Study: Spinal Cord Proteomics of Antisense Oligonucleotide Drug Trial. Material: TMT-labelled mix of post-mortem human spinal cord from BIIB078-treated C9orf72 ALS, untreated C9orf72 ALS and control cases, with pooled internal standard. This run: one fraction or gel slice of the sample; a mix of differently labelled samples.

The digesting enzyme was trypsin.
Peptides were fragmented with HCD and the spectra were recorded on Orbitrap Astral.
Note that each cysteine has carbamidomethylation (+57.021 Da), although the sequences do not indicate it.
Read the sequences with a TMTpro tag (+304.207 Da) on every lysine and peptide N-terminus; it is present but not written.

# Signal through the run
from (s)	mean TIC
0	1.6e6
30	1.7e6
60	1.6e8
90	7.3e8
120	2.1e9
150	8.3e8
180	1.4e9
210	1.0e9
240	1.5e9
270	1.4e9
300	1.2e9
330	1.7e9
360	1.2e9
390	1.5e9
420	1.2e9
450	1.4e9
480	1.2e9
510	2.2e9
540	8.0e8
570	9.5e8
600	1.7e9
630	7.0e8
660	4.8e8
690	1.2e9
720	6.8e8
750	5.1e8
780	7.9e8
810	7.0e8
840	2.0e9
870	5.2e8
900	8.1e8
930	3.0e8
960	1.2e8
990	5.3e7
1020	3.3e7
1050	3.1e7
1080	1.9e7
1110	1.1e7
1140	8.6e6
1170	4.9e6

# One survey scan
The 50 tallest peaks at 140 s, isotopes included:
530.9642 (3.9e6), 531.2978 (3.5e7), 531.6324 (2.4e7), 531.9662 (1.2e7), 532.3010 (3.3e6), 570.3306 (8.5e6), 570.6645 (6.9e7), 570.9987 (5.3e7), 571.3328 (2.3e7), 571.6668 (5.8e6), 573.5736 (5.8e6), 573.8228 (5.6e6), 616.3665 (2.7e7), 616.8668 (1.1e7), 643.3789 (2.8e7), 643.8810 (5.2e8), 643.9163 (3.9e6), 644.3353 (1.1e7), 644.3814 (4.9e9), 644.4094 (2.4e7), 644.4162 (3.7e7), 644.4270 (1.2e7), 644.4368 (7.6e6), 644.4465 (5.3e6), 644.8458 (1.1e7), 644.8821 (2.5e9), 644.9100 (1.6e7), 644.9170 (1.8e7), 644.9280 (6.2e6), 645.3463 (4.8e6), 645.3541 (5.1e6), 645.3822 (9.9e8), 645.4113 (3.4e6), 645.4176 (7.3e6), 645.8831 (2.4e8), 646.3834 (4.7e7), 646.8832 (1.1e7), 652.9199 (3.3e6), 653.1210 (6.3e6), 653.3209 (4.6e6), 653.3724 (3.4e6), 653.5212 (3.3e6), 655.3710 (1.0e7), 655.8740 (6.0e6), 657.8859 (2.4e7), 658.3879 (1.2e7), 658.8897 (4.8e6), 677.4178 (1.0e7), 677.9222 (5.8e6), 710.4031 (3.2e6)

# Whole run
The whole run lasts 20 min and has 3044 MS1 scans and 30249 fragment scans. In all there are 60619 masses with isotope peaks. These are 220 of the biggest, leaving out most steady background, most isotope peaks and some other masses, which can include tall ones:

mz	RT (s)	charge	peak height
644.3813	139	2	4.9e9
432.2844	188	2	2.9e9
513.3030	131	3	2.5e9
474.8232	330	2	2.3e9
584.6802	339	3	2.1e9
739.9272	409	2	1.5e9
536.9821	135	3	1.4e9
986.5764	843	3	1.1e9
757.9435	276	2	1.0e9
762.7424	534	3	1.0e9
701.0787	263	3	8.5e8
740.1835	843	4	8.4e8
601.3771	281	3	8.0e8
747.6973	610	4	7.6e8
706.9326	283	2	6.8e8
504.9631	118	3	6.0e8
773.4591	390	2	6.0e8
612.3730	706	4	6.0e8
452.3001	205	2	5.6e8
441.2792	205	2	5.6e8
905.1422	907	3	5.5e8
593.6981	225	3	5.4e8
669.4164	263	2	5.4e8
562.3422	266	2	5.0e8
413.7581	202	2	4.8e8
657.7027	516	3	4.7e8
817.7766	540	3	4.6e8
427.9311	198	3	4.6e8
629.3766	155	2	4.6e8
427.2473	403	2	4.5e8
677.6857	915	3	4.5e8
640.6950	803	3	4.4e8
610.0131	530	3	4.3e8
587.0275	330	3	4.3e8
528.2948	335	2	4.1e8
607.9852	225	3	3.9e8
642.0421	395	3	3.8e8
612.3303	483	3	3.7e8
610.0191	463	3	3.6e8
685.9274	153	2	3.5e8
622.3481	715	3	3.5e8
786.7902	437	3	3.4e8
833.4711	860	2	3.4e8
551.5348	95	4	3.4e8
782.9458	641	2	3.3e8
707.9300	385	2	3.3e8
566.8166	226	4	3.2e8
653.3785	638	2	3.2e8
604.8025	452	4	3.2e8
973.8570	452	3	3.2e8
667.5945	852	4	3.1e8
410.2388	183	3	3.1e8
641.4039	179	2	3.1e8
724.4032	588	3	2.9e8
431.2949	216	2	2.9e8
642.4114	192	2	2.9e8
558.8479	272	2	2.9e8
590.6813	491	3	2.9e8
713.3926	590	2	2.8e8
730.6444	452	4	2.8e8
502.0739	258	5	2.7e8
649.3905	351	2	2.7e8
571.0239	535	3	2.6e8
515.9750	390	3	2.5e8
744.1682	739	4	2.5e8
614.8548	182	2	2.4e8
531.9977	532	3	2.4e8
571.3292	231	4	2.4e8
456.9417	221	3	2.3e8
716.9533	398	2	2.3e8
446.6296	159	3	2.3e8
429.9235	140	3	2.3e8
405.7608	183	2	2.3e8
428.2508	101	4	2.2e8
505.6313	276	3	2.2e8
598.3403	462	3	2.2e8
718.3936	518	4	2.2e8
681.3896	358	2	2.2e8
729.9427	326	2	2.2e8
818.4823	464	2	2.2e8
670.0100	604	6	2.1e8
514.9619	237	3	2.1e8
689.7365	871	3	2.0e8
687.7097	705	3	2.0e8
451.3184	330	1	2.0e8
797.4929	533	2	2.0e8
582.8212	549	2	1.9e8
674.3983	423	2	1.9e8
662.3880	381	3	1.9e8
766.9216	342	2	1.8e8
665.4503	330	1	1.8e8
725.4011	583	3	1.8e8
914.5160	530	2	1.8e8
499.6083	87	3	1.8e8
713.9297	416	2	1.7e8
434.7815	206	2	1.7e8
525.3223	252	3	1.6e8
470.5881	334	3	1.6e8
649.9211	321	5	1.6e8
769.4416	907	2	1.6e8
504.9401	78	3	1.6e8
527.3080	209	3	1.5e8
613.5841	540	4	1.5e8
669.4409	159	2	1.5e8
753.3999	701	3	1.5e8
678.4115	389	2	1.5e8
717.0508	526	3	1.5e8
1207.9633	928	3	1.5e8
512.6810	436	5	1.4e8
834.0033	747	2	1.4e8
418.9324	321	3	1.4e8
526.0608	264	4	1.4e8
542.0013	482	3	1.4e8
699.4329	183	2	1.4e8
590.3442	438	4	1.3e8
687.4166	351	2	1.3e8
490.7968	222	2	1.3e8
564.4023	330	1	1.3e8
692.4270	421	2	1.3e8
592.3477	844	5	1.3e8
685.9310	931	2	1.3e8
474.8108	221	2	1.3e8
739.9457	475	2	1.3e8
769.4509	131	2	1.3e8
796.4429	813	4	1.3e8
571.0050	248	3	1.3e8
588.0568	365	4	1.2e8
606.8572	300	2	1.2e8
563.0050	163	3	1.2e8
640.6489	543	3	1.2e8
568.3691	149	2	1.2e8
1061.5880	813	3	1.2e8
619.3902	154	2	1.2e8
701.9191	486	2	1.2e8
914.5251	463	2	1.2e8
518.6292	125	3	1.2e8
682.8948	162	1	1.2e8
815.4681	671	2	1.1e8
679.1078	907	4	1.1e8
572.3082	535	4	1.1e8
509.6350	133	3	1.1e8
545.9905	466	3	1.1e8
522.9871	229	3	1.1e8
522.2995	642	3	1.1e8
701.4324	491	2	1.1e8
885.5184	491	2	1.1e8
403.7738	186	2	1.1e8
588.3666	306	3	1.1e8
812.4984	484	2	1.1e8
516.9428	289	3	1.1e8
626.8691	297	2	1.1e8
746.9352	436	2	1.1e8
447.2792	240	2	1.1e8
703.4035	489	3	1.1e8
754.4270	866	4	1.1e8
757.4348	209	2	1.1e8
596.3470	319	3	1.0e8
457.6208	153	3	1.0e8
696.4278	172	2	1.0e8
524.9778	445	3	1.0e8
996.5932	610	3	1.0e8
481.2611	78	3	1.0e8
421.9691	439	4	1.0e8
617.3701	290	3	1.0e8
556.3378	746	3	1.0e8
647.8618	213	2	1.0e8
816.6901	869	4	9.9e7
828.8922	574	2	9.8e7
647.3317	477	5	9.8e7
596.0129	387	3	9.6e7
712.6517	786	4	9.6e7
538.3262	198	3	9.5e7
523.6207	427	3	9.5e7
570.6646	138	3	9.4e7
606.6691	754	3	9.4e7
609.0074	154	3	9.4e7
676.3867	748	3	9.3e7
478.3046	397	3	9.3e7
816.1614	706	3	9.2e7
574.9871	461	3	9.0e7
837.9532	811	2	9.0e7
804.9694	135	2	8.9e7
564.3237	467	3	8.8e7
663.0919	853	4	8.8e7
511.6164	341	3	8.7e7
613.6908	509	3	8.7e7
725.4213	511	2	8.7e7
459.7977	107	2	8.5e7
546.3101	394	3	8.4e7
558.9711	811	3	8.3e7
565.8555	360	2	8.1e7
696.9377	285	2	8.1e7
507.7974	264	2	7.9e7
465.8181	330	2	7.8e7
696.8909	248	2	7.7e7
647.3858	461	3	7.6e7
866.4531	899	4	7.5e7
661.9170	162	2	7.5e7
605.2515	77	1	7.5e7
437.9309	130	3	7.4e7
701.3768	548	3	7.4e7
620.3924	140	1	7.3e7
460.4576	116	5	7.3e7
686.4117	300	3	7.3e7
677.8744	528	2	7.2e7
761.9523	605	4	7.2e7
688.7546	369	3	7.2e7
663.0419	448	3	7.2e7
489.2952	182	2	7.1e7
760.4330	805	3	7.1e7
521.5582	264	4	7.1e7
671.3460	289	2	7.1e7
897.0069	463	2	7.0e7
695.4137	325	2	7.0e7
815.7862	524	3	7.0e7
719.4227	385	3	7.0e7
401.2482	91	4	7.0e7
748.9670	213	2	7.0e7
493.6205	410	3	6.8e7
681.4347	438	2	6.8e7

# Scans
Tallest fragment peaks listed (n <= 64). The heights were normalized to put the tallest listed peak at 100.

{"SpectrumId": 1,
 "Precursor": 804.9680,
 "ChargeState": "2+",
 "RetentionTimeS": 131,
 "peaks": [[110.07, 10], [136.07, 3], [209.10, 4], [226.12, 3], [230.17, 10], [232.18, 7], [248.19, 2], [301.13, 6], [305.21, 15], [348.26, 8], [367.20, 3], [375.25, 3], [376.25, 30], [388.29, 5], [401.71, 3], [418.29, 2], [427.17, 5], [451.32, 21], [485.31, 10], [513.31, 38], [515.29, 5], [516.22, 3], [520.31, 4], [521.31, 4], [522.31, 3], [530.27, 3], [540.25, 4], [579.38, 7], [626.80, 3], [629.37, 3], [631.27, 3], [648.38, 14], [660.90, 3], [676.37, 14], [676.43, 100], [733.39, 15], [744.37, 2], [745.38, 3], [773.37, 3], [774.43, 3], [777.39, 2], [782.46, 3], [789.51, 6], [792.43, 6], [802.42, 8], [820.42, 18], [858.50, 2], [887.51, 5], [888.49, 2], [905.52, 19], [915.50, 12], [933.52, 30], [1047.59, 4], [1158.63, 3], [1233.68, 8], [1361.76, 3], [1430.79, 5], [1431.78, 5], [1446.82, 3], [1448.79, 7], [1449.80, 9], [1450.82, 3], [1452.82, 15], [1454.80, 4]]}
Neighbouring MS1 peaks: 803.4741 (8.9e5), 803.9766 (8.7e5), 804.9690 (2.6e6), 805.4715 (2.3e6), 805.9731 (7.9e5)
Peak identities: {"y1": 451.32, "y2": 579.38, "y3": 676.43, "y4": 789.51, "y8": 1233.68, "b1": 376.25, "b2": 513.31, "b3": 676.37, "b4": 733.39, "b4²⁺": 367.20, "b5": 820.42, "b6": 933.52, "b8": 1158.63, "b5-H2O": 802.42, "b5-H2O²⁺": 401.71, "b6-H2O": 915.50, "a1": 348.26, "a2": 485.31, "a3": 648.38, "a5": 792.43, "a6": 905.52, "int(PQ)": 226.12, "int(HY)": 301.13, "immonium H": 110.07, "immonium Y": 136.07, "cleaved tag": 305.21}
Leading candidate: AHYGSLPQK
Match confidence: 0.99

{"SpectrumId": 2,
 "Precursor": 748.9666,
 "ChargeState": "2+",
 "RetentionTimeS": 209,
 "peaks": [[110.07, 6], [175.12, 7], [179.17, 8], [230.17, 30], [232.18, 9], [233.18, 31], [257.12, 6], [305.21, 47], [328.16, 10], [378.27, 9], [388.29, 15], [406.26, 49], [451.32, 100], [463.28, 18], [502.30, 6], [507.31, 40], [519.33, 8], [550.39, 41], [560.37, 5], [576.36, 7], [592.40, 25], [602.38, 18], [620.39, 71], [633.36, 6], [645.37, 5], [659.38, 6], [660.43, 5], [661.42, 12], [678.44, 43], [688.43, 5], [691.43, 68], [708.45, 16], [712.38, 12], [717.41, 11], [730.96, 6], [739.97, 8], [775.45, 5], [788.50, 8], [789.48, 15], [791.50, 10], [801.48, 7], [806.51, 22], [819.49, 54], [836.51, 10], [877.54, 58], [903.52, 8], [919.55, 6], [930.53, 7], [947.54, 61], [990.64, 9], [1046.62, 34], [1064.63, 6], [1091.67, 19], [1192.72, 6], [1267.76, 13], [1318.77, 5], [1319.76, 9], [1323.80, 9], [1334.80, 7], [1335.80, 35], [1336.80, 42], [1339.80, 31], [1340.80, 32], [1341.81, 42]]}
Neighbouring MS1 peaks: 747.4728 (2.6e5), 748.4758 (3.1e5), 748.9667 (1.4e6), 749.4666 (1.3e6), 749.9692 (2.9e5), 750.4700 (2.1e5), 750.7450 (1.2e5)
Peak identities: {"y1": 451.32, "y2": 550.39, "y3": 678.44, "y4": 806.51, "y5": 877.54, "y7": 1091.67, "b1": 406.26, "b2": 507.31, "b3": 620.39, "b4": 691.43, "b5": 819.49, "b6": 947.54, "b7": 1046.62, "y3-NH3": 661.42, "y4-H2O": 788.50, "y4-NH3": 789.48, "b3-H2O": 602.38, "b5-H2O": 801.48, "a1": 378.27, "a3": 592.40, "a6": 919.55, "p-H2O²⁺": 739.97, "int(QQ)": 257.12, "int(AQQ)": 328.16, "cleaved tag": 305.21}
Leading candidate: TTIAQQVK
Match confidence: 0.99

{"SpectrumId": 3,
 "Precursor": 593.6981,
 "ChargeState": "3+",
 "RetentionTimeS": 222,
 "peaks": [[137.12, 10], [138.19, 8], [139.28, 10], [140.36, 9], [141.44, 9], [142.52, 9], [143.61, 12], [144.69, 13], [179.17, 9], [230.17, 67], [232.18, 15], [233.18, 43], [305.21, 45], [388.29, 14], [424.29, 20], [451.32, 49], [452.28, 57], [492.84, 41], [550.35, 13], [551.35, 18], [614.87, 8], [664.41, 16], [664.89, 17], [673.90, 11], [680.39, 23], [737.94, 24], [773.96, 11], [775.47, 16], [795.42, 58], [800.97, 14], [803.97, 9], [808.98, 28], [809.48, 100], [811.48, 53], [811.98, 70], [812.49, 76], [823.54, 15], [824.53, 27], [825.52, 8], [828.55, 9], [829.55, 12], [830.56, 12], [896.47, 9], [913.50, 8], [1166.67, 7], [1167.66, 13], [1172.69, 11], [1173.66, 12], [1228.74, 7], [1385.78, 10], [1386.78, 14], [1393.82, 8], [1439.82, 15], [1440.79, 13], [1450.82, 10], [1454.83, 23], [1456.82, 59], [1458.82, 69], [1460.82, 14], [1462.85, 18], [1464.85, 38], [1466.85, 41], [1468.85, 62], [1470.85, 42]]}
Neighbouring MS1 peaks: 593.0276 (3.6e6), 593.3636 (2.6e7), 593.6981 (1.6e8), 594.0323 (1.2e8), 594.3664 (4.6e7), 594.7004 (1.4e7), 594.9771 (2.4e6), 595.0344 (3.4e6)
Peak identities: {"y1": 451.32, "y3²⁺": 492.84, "y4²⁺": 550.35, "y5": 1228.74, "y5²⁺": 614.87, "y6²⁺": 664.41, "b1": 452.28, "b2": 551.35, "b3": 680.39, "b4": 795.42, "b5": 896.47, "b6²⁺": 664.89, "a1": 424.29, "cleaved tag": 305.21}
Leading candidate: FVEDTKK
Match confidence: 0.99

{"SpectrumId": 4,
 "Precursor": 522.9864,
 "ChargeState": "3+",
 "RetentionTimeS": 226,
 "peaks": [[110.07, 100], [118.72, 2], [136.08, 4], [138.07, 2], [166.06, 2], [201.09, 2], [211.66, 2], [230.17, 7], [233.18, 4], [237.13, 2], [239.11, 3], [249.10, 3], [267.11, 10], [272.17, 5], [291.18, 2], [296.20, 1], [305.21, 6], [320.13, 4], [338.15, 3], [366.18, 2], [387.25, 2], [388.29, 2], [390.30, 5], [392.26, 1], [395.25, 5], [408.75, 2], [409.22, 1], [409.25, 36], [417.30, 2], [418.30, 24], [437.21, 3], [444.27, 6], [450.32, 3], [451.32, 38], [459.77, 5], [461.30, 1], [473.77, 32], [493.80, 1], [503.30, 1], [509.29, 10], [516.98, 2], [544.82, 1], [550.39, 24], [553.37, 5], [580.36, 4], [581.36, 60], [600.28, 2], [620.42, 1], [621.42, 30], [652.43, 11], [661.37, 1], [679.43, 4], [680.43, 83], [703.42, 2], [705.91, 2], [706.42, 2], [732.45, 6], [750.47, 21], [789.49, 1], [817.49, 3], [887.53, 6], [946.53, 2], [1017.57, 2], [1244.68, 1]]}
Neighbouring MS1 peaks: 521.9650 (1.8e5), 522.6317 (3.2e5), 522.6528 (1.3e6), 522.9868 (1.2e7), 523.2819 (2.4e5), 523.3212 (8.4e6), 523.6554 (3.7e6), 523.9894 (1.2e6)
Peak identities: {"y1": 451.32, "y2": 550.39, "y3": 621.42, "y4": 750.47, "y5": 887.53, "y5²⁺": 444.27, "y6²⁺": 493.80, "b1": 418.30, "b2": 581.36, "b3": 680.43, "b4": 817.49, "b4²⁺": 409.25, "b5": 946.53, "b5²⁺": 473.77, "b6": 1017.57, "b6²⁺": 509.29, "y4-H2O": 732.45, "a1": 390.30, "a2": 553.37, "a3": 652.43, "a4": 789.49, "p-H2O³⁺": 516.98, "int(EA)": 201.09, "int(VH)": 237.13, "int(HE-CO)": 239.11, "int(HE-H2O)": 249.10, "int(HE)": 267.11, "int(HEA-H2O)": 320.13, "int(HEA)": 338.15, "int(VHE)": 366.18, "int(VHEA)": 437.21, "immonium H": 110.07, "immonium Y": 136.08, "cleaved tag": 305.21}
Leading candidate: LYVHEAVK
Match confidence: 0.99

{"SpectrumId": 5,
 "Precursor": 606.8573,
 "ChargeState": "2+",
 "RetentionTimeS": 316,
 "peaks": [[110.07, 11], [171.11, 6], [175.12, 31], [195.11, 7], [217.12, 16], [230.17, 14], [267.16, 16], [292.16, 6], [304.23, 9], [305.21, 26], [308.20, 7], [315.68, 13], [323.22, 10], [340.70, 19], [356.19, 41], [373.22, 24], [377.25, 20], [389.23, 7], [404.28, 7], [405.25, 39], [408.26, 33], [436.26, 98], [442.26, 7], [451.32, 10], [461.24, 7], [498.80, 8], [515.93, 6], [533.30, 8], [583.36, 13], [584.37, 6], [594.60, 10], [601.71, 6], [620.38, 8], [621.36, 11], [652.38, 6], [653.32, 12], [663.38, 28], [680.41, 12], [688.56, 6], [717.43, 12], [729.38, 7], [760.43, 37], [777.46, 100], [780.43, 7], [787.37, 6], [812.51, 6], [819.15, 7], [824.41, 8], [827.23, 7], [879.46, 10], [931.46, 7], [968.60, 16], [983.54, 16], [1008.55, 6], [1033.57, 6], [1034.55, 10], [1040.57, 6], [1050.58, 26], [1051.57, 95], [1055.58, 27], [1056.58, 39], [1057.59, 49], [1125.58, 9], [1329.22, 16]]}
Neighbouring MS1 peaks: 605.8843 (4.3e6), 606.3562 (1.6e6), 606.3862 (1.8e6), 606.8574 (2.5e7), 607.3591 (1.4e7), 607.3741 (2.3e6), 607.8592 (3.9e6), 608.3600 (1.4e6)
Peak identities: {"y1": 175.12, "y3": 373.22, "y5": 583.36, "y6": 680.41, "y6²⁺": 340.70, "y7": 777.46, "y7²⁺": 389.23, "b1": 436.26, "b2": 533.30, "y3-NH3": 356.19, "y6-NH3": 663.38, "y7-NH3": 760.43, "a1": 408.26, "int(PPP)": 292.16, "int(PPL)": 308.20, "int(PPPL)": 405.25, "cleaved tag": 305.21}
Leading candidate: MPPPLPTR
Match confidence: 0.95

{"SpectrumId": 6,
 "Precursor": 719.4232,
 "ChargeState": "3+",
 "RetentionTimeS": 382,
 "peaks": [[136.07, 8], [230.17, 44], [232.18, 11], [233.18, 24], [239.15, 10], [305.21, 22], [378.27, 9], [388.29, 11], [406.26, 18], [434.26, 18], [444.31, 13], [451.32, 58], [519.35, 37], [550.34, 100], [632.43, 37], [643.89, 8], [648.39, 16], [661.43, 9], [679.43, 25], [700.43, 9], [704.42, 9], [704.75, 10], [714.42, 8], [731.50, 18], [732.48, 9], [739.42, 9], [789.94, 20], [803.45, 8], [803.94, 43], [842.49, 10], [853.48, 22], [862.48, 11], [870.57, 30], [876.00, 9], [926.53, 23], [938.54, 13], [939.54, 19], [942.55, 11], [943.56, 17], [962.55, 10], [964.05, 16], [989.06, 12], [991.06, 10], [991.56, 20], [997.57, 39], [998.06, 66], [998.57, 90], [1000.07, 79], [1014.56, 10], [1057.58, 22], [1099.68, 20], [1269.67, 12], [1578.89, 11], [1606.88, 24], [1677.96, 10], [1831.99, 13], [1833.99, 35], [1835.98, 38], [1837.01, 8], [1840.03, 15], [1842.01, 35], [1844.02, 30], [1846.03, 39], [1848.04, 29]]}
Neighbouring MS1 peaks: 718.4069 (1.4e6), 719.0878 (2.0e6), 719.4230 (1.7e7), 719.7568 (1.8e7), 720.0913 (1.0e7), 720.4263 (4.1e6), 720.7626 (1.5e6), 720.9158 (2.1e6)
Peak identities: {"y1": 451.32, "y3": 679.43, "y4": 842.49, "y6": 1057.58, "y8": 1269.67, "y12²⁺": 876.00, "b1": 406.26, "b2": 519.35, "b3": 632.43, "b4": 731.50, "b5²⁺": 444.31, "b7": 1099.68, "b7²⁺": 550.34, "b10²⁺": 739.42, "b11": 1606.88, "b11²⁺": 803.94, "b12²⁺": 853.48, "y3-H2O": 661.43, "b5-NH3": 870.57, "a1": 378.27, "a11": 1578.89, "immonium Y": 136.07, "cleaved tag": 305.21}
Leading candidate: TLIVRPDNTYEVK
Match confidence: 0.99

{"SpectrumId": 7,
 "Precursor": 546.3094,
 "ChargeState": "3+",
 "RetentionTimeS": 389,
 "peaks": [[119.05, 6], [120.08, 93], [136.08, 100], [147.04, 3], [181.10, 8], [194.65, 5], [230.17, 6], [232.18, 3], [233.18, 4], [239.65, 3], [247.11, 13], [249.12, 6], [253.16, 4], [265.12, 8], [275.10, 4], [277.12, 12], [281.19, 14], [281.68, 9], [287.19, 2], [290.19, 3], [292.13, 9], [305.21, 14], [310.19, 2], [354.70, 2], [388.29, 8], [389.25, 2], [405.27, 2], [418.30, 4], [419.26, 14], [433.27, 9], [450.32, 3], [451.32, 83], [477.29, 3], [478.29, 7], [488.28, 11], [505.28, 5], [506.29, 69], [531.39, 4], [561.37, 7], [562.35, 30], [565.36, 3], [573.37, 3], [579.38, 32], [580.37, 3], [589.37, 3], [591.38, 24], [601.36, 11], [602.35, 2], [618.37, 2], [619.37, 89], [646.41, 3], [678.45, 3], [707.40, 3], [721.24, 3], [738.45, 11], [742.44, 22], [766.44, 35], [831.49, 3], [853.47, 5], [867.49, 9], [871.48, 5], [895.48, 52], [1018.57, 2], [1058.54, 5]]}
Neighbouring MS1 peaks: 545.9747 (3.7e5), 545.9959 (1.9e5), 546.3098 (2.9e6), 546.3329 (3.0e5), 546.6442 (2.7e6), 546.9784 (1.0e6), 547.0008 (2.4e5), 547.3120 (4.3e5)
Peak identities: {"y1": 451.32, "y2": 579.38, "y2²⁺": 290.19, "y3": 742.44, "y4": 871.48, "b1": 419.26, "b2": 506.29, "b3": 619.37, "b4": 766.44, "b5": 895.48, "b6": 1058.54, "y2-H2O": 561.37, "y2-NH3": 562.35, "y2-NH3²⁺": 281.68, "y4-H2O": 853.47, "b2-H2O": 488.28, "b3-H2O": 601.36, "b3-NH3": 602.35, "a2": 478.29, "a3": 591.38, "a4": 738.45, "a5": 867.49, "int(FE-CO)": 249.12, "int(FE)": 277.12, "int(YQ)": 292.13, "immonium F": 120.08, "immonium Y": 136.08, "cleaved tag": 305.21}
Leading candidate: NSLFEYQK
Match confidence: 0.99

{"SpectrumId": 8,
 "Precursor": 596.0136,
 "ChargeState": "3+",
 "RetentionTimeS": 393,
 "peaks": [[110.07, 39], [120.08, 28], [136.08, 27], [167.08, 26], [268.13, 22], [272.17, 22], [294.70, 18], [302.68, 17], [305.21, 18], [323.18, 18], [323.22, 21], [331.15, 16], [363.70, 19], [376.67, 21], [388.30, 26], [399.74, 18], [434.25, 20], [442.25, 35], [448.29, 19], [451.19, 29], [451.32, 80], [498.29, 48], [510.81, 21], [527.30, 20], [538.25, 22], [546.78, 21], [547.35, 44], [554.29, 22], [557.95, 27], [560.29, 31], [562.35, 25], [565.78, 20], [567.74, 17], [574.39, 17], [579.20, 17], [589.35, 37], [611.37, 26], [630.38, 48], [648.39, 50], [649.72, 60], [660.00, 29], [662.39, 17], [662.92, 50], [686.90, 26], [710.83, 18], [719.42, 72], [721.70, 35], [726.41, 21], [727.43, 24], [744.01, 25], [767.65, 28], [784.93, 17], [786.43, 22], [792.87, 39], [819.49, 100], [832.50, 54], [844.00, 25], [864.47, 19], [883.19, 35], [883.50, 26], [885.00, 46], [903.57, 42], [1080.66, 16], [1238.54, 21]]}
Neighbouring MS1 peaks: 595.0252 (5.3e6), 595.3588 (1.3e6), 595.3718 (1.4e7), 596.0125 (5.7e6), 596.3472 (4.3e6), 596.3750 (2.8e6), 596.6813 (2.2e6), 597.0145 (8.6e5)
Peak identities: {"y1": 451.32, "y4": 786.43, "y5": 883.50, "y5²⁺": 442.25, "b1": 434.25, "b2": 547.35, "b3": 648.39, "b4": 719.42, "b5": 832.50, "y5-CH4SO": 819.49, "b3-H2O": 630.38, "cleaved tag": 305.21}
Leading candidate: EITALAPSTM[Oxidation]K
Match confidence: 0.99

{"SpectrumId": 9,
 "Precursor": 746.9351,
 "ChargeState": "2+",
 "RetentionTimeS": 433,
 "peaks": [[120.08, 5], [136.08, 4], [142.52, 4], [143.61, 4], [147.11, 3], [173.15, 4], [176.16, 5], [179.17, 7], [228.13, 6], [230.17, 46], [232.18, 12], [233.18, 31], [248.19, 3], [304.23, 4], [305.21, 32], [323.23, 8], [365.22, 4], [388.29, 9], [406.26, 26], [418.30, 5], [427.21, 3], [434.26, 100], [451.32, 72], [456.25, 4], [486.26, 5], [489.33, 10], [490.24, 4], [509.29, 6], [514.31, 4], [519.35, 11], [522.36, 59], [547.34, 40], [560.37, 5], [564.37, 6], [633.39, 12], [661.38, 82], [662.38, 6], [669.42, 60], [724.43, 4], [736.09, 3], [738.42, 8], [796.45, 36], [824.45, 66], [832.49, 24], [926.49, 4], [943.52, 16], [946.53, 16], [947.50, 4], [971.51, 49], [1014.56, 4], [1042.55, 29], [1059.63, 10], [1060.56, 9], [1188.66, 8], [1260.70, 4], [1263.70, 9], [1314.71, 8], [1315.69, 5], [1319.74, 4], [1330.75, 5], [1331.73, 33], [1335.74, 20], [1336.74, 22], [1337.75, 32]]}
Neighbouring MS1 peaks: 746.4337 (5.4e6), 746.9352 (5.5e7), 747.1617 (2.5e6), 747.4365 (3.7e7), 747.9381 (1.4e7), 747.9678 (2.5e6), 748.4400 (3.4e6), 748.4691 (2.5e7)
Peak identities: {"y1": 451.32, "y2": 522.36, "y3": 669.42, "y4": 832.49, "y5": 946.53, "b1": 434.26, "b2": 547.34, "b3": 661.38, "b4": 824.45, "b5": 971.51, "b6": 1042.55, "a1": 406.26, "a2": 519.35, "a3": 633.39, "a4": 796.45, "a5": 943.52, "a6": 1014.56, "p-NH3²⁺": 738.42, "int(LN)": 228.13, "immonium F": 120.08, "immonium Y": 136.08, "cleaved tag": 305.21}
Leading candidate: ELNYFAK
Match confidence: 0.99

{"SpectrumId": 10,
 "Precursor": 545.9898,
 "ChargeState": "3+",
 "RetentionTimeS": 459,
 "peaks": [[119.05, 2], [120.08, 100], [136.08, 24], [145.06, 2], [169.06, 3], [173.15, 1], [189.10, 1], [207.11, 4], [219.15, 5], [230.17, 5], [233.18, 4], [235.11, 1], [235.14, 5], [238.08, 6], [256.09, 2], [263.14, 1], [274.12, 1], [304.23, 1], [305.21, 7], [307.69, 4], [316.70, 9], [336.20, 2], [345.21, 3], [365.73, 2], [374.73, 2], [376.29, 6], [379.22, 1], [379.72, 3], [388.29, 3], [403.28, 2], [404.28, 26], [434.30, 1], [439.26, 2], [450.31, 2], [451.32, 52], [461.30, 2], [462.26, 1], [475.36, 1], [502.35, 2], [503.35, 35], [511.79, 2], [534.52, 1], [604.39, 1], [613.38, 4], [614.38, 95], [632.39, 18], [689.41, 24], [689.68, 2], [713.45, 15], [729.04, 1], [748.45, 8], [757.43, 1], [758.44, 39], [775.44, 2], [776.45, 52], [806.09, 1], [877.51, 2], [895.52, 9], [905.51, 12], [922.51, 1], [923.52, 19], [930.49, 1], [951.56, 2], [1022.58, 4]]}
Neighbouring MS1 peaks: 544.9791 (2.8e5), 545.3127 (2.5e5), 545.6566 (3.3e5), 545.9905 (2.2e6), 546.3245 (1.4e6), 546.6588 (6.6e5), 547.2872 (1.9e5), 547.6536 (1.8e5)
Peak identities: {"y1": 451.32, "y2": 614.38, "y2²⁺": 307.69, "y3": 713.45, "b1": 404.28, "b2": 503.35, "b3": 632.39, "b4": 689.41, "b5": 776.45, "b6": 923.52, "b7": 1022.58, "y1-NH3": 434.30, "b5-H2O": 758.44, "b6-H2O": 905.51, "a1": 376.29, "a2": 475.36, "a3": 604.39, "a5": 748.45, "a6": 895.52, "int(GS)": 145.06, "int(SF-CO)": 207.11, "int(SF)": 235.11, "int(VY-CO)": 235.14, "int(VY)": 263.14, "immonium F": 120.08, "immonium Y": 136.08, "cleaved tag": 305.21}
Leading candidate: VVEGSFVYK
Match confidence: 0.99

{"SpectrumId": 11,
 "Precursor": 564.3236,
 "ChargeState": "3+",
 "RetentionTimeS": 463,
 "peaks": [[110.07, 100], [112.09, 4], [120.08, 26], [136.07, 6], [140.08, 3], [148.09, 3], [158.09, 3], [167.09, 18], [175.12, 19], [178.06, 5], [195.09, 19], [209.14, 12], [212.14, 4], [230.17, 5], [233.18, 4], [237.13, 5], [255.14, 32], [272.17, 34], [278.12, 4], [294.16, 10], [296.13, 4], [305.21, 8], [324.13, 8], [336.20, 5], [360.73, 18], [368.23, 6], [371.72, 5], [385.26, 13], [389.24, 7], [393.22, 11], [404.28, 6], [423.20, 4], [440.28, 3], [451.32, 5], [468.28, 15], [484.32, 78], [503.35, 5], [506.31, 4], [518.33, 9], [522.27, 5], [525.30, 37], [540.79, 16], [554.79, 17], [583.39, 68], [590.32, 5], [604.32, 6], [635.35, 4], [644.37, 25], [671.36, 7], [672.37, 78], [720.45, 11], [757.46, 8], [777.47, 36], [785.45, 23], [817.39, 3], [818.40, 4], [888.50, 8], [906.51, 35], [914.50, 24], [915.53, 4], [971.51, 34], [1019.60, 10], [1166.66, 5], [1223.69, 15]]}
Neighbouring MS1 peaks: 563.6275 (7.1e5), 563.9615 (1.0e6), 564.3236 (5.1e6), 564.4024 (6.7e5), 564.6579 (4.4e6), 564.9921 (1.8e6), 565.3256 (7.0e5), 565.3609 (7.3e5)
Peak identities: {"y1": 175.12, "y2": 272.17, "y3": 385.26, "y4": 484.32, "y5": 583.39, "y6": 720.45, "y6²⁺": 360.73, "y7": 777.47, "y7²⁺": 389.24, "y8": 906.51, "y9": 1019.60, "y10": 1166.66, "y11": 1223.69, "b1": 468.28, "b2": 525.30, "b3": 672.37, "b4": 785.45, "b5": 914.50, "b6": 971.51, "b7²⁺": 554.79, "b8²⁺": 604.32, "y1-NH3": 158.09, "y2-NH3": 255.14, "y3-NH3": 368.23, "y8-H2O": 888.50, "a1": 440.28, "a3": 644.37, "a4": 757.46, "int(GH-CO)": 167.09, "int(GH)": 195.09, "int(HV-CO)": 209.14, "int(HV)": 237.13, "int(GHV)": 294.16, "int(EGH)": 324.13, "int(HVV)": 336.20, "int(GHVV)": 393.22, "int(EGHV)": 423.20, "immonium H": 110.07, "immonium R-NH3": 112.09, "immonium F": 120.08, "immonium Y": 136.07, "cleaved tag": 305.21}
Leading candidate: YGFIEGHVVIPR
Match confidence: 0.99

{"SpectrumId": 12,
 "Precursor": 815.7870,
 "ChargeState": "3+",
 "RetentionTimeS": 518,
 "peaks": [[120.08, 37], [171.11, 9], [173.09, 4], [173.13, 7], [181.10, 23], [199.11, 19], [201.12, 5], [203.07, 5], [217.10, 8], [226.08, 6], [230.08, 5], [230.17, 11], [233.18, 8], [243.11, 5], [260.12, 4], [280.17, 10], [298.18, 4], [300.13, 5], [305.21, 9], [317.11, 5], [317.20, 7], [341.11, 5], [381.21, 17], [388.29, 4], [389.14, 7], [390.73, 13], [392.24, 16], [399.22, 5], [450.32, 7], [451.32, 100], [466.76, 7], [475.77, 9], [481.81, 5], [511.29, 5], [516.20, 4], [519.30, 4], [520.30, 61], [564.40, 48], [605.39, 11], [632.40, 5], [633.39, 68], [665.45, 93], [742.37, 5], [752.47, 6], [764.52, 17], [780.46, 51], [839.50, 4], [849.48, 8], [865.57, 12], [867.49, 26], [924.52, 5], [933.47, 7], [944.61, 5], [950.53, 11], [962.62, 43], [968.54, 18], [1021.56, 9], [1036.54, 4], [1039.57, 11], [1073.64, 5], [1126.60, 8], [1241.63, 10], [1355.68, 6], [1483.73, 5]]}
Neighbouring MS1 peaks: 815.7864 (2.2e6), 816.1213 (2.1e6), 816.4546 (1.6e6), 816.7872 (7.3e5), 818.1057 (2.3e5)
Peak identities: {"y1": 451.32, "y2": 564.40, "y3": 665.45, "y4": 764.52, "y5": 865.57, "y6": 962.62, "y6²⁺": 481.81, "b1": 392.24, "b2": 520.30, "b3": 633.39, "b4": 780.46, "b5": 867.49, "b6": 968.54, "b7": 1039.57, "b8": 1126.60, "b9": 1241.63, "b10": 1355.68, "b11": 1483.73, "y6-H2O": 944.61, "y7-NH3": 1073.64, "b5-H2O": 849.48, "b6-H2O": 950.53, "b7-H2O": 1021.56, "a3": 605.39, "a5": 839.50, "int(PT-CO)": 171.11, "int(TA)": 173.09, "int(TV-CO)": 173.13, "int(PT-H2O)": 181.10, "int(PT)": 199.11, "int(TV)": 201.12, "int(SD)": 203.07, "int(DN)": 230.08, "int(NQ)": 243.11, "int(STA)": 260.12, "int(PTV-H2O)": 280.17, "int(PTV)": 298.18, "int(SDN)": 317.11, "int(PTVT)": 399.22, "immonium F": 120.08, "cleaved tag": 305.21}
Leading candidate: SQIFSTASDNQPTVTIK
Match confidence: 0.99

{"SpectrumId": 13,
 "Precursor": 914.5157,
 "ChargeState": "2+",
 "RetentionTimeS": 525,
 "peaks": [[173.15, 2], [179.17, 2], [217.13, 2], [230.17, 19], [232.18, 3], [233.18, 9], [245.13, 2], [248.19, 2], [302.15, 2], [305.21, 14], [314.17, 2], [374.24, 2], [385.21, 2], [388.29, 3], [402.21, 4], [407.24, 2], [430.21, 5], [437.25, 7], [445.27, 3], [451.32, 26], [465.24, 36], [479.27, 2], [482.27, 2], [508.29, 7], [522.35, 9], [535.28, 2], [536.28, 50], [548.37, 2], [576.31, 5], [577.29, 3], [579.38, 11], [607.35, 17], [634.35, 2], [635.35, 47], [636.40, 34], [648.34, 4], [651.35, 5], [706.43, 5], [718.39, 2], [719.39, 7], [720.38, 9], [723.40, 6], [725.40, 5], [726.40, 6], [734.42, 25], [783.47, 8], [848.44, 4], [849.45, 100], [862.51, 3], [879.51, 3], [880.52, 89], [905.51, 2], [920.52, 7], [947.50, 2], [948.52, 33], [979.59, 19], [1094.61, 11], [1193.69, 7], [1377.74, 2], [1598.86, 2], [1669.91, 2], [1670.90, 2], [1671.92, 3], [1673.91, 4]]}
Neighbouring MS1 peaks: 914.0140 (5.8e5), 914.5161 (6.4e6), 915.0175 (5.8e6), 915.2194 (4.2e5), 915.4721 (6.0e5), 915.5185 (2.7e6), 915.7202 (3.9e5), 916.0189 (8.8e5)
Peak identities: {"y1": 451.32, "y2": 522.35, "y3": 579.38, "y4": 636.40, "y5": 783.47, "y6": 880.52, "y7": 979.59, "y8": 1094.61, "y9": 1193.69, "b1": 465.24, "b2": 536.28, "b3": 635.35, "b4": 734.42, "b5": 849.45, "b6": 948.52, "a1": 437.25, "a2": 508.29, "a3": 607.35, "a4": 706.43, "a6": 920.52, "p-H2O²⁺": 905.51, "int(PF-CO)": 217.13, "int(PF)": 245.13, "int(PFG)": 302.15, "int(VVD)": 314.17, "int(AVVD)": 385.21, "int(PFGGA)": 430.21, "cleaved tag": 305.21}
Leading candidate: CAVVDVPFGGAK
Match confidence: 0.99

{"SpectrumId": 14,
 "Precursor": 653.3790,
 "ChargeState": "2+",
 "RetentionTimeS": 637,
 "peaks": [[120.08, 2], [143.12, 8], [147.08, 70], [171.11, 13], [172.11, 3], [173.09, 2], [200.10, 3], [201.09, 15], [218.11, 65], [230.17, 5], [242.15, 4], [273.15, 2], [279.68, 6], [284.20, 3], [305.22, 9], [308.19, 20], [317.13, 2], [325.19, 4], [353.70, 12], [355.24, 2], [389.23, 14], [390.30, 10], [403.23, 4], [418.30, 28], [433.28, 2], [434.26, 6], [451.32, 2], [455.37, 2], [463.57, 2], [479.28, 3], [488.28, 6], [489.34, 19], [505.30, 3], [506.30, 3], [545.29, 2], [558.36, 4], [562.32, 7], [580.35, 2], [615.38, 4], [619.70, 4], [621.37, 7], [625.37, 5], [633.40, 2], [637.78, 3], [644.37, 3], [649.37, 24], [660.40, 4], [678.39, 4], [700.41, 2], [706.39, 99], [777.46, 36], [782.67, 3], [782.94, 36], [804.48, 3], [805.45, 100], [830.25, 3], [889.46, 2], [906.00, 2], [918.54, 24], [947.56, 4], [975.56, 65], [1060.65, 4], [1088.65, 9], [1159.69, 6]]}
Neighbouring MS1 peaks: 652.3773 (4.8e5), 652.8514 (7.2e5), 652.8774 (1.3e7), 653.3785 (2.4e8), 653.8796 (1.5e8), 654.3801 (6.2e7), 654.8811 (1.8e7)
Peak identities: {"y1": 147.08, "y2": 218.11, "b1": 418.30, "b2": 489.34, "b3": 649.37, "b4": 706.39, "b5": 805.45, "b6": 918.54, "b7": 975.56, "b8": 1088.65, "b9": 1159.69, "y2-H2O": 200.10, "y2-NH3": 201.09, "a1": 390.30, "a3": 621.37, "a5": 777.46, "a7": 947.56, "a8": 1060.65, "p-H2O²⁺": 644.37, "int(IG-CO)": 143.12, "int(IG)": 171.11, "int(GIA)": 242.15, "int(IGI)": 284.20, "int(CGV)": 317.13, "int(IGIA)": 355.24, "cleaved tag": 305.22}
Leading candidate: LACGVIGIAQ
Match confidence: 0.99

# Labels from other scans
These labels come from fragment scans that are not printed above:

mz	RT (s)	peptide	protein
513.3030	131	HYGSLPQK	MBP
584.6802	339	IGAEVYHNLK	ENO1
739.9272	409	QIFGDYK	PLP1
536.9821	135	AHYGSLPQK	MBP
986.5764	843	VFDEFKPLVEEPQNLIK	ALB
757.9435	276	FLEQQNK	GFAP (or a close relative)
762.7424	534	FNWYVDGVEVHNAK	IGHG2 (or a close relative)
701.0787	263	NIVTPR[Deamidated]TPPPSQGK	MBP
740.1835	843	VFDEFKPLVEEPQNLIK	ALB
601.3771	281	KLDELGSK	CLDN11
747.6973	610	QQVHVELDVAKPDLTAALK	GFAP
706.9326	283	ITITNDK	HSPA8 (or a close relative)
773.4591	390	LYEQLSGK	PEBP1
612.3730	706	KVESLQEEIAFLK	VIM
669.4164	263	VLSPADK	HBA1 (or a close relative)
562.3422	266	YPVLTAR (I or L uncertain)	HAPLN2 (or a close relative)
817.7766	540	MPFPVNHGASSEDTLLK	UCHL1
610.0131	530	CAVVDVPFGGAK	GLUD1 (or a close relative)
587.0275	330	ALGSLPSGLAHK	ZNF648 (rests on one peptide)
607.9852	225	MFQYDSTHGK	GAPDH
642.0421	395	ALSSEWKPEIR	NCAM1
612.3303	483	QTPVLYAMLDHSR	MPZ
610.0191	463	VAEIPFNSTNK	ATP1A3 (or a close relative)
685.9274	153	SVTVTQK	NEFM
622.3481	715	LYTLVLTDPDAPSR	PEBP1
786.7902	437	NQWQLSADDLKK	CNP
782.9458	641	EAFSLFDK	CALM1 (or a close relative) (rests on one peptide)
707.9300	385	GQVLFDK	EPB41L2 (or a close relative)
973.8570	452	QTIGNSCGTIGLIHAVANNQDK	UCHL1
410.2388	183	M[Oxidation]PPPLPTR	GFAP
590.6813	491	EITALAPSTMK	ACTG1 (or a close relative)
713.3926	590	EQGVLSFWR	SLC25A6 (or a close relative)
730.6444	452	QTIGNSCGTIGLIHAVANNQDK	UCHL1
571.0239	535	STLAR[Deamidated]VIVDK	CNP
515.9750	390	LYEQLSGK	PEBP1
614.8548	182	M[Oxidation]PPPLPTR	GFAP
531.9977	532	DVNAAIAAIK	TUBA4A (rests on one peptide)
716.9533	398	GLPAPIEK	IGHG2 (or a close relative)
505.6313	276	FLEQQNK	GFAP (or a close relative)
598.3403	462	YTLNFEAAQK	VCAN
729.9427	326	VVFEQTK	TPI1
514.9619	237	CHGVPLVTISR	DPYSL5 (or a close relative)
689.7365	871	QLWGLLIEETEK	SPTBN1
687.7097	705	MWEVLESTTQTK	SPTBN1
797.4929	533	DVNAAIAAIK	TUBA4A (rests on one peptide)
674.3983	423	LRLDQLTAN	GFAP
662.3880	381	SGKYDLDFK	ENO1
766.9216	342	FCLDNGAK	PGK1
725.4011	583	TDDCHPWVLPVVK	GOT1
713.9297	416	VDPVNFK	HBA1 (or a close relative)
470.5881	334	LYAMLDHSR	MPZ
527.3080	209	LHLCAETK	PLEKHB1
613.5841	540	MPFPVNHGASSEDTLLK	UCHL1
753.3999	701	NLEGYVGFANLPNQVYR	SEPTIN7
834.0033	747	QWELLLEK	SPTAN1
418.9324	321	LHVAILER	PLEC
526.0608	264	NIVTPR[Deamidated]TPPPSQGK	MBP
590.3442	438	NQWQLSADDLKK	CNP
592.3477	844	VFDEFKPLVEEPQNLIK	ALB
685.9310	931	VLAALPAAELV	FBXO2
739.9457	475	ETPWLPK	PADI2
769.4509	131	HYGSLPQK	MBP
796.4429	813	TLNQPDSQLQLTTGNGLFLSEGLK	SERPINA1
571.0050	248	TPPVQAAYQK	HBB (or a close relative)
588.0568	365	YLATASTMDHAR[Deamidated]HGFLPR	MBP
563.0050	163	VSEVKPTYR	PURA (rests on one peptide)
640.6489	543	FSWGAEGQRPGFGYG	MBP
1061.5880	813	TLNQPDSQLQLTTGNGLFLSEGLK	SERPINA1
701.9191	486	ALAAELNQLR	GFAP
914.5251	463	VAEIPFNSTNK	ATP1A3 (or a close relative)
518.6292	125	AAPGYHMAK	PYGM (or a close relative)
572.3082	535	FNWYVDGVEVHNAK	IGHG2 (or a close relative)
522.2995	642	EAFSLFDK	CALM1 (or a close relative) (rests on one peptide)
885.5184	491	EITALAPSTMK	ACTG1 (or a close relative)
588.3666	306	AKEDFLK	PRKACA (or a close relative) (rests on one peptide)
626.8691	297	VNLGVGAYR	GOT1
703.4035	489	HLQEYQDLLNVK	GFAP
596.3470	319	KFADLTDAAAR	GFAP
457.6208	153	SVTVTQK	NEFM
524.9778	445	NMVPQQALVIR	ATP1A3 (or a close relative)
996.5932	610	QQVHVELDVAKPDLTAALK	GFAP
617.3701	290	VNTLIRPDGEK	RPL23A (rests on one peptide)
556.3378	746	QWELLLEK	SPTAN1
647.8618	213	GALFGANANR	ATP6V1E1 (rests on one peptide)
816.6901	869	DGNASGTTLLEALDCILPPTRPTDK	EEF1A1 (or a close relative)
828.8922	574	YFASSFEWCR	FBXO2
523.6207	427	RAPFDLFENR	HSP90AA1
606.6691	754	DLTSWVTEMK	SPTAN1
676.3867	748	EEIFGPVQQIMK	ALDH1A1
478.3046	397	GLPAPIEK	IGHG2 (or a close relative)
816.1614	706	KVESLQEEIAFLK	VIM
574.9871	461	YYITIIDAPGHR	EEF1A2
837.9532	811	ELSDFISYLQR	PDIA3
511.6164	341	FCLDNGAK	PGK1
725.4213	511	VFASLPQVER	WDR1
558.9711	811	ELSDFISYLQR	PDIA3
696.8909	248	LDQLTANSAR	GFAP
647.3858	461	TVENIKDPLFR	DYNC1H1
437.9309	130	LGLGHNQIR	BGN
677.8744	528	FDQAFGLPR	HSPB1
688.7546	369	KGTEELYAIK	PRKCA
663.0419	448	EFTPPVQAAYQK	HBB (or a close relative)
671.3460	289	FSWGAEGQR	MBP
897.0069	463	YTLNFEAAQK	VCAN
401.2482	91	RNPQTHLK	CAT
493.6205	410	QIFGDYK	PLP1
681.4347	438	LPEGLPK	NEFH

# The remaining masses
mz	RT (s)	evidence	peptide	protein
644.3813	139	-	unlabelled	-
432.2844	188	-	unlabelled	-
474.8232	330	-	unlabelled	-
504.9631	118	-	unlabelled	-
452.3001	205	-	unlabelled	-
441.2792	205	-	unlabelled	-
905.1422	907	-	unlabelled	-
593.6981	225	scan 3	FVEDTKK	CBR1
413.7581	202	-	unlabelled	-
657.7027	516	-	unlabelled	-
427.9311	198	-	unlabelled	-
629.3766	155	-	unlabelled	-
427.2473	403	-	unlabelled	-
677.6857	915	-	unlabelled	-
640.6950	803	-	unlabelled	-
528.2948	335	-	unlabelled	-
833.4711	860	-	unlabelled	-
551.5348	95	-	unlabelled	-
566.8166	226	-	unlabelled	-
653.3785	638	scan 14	LACGVIGIAQ	SOD1
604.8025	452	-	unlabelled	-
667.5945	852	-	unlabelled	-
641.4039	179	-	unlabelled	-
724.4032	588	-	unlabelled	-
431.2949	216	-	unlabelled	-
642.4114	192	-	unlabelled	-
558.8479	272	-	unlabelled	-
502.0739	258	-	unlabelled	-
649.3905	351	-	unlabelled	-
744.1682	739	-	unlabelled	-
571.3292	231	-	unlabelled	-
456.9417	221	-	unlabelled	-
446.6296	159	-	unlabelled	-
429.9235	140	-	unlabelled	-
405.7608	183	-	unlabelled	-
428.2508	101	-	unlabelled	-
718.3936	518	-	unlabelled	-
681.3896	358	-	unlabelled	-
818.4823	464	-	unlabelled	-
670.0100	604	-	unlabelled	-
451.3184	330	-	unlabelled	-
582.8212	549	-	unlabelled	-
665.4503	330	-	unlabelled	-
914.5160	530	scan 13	CAVVDVPFGGAK	GLUD1 (or a close relative)
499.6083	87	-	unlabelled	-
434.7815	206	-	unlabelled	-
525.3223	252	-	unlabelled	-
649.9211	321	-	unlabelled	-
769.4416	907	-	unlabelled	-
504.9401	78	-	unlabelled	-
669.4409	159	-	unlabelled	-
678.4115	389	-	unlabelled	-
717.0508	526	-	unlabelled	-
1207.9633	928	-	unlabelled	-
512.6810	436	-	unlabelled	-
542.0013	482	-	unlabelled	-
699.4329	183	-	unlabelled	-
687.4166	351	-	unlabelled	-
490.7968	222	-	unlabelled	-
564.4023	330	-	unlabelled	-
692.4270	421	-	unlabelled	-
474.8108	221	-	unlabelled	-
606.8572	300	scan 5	MPPPLPTR	GFAP
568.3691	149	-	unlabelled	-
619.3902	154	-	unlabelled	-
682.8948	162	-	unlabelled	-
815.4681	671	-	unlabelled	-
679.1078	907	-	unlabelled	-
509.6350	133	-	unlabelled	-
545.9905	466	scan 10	VVEGSFVYK	GDI1
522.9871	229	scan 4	LYVHEAVK	PLEC
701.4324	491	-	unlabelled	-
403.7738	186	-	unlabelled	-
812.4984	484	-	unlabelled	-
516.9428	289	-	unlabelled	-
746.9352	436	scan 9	ELNYFAK	PGK1
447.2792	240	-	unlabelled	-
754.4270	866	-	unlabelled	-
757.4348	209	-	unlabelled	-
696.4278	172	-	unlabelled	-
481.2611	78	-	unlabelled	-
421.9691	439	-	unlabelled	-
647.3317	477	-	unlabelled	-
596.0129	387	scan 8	EITALAPSTM[Oxidation]K	ACTG1 (or a close relative)
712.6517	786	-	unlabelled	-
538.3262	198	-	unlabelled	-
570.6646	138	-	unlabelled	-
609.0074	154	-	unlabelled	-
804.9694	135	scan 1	AHYGSLPQK	MBP
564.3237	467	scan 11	YGFIEGHVVIPR	CD44
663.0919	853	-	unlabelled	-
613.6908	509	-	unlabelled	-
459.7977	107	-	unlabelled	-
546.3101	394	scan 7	NSLFEYQK	FGA
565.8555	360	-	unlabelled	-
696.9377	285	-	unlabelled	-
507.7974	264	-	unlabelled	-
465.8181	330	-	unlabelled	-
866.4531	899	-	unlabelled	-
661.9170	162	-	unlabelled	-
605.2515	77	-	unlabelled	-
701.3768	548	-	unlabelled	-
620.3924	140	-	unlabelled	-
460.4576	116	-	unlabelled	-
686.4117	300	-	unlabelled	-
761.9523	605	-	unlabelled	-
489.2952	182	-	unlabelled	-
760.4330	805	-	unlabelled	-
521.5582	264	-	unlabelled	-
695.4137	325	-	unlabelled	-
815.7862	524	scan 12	SQIFSTASDNQPTVTIK	HSPA5
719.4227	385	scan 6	TLIVRPDNTYEVK	CALR
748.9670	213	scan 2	TTIAQQVK	NSF

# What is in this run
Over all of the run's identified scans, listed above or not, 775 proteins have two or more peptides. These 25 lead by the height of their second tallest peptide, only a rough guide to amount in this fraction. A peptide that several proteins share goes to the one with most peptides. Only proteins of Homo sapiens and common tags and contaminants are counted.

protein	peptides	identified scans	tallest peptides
Myelin basic protein (MBP, P02686)	21	58	2.5e9 1.4e9 8.5e8
Heat shock cognate 71 kDa protein (HSPA8, P11142)	15	24	1.1e9 6.8e8 2.2e7
Glial fibrillary acidic protein (GFAP, P14136)	40	73	1.0e9 3.1e8 1.9e8
2',3'-cyclic-nucleotide 3'-phosphodiesterase (CNP, P09543)	15	26	3.4e8 2.6e8 6.0e7
Phosphatidylethanolamine-binding protein 1 (PEBP1, P30086)	10	20	3.5e8 2.5e8 4.9e6
Spectrin beta chain, non-erythrocytic 1 (SPTBN1, Q01082)	22	39	2.0e8 2.0e8 3.8e7
Alpha-enolase (ENO1, P06733)	16	34	2.1e9 1.9e8 4.8e7
Hemoglobin subunit alpha (HBA1, P69905)	7	14	5.4e8 1.7e8 2.6e7
Myelin protein P0 (MPZ, P25189)	8	15	3.7e8 1.6e8 2.2e6
Dihydropyrimidinase-related protein 5 (DPYSL5, Q9BPU6)	4	6	2.1e8 1.6e8 7.4e6
Ubiquitin carboxyl-terminal hydrolase isozyme L1 (UCHL1, P09936)	9	19	3.2e8 1.5e8 2.4e6
Hemoglobin subunit beta (HBB, P68871)	11	32	8.6e8 1.3e8 7.2e7
Plectin (PLEC, Q15149)	19	24	1.4e8 1.1e8 2.6e7
Phosphoglycerate kinase 1 (PGK1, P00558)	8	12	1.8e8 1.1e8 7.1e6
Immunoglobulin heavy constant gamma 2 (IGHG2, P01859)	6	11	2.3e8 1.1e8 1.5e6
Aspartate aminotransferase, cytoplasmic (GOT1, P17174)	5	9	1.8e8 1.1e8 2.7e7
Sodium/potassium-transporting ATPase subunit alpha-3 (ATP1A3, P13637)	13	19	3.6e8 1.0e8 1.5e7
F-box only protein 2 (FBXO2, Q9UK22)	3	5	1.3e8 9.8e7 1.6e6
Heat shock protein HSP 90-alpha (HSP90AA1, P07900)	8	12	4.1e8 9.5e7 2.2e7
Spectrin alpha chain, non-erythrocytic 1 (SPTAN1, Q13813)	21	31	1.4e8 9.4e7 2.6e7
Albumin (ALB, P02768)	18	28	1.1e9 6.1e7 1.9e7
Creatine kinase B-type (CKB, P12277)	12	15	6.6e7 5.7e7 1.4e7
WD repeat-containing protein 1 (WDR1, O75083)	7	10	8.7e7 5.2e7 2.5e7
Glycogen phosphorylase, muscle form (PYGM, P11217)	10	18	1.2e8 5.0e7 2.1e7
Neurofilament medium polypeptide (NEFM, P07197)	8	14	3.5e8 4.8e7 6.3e6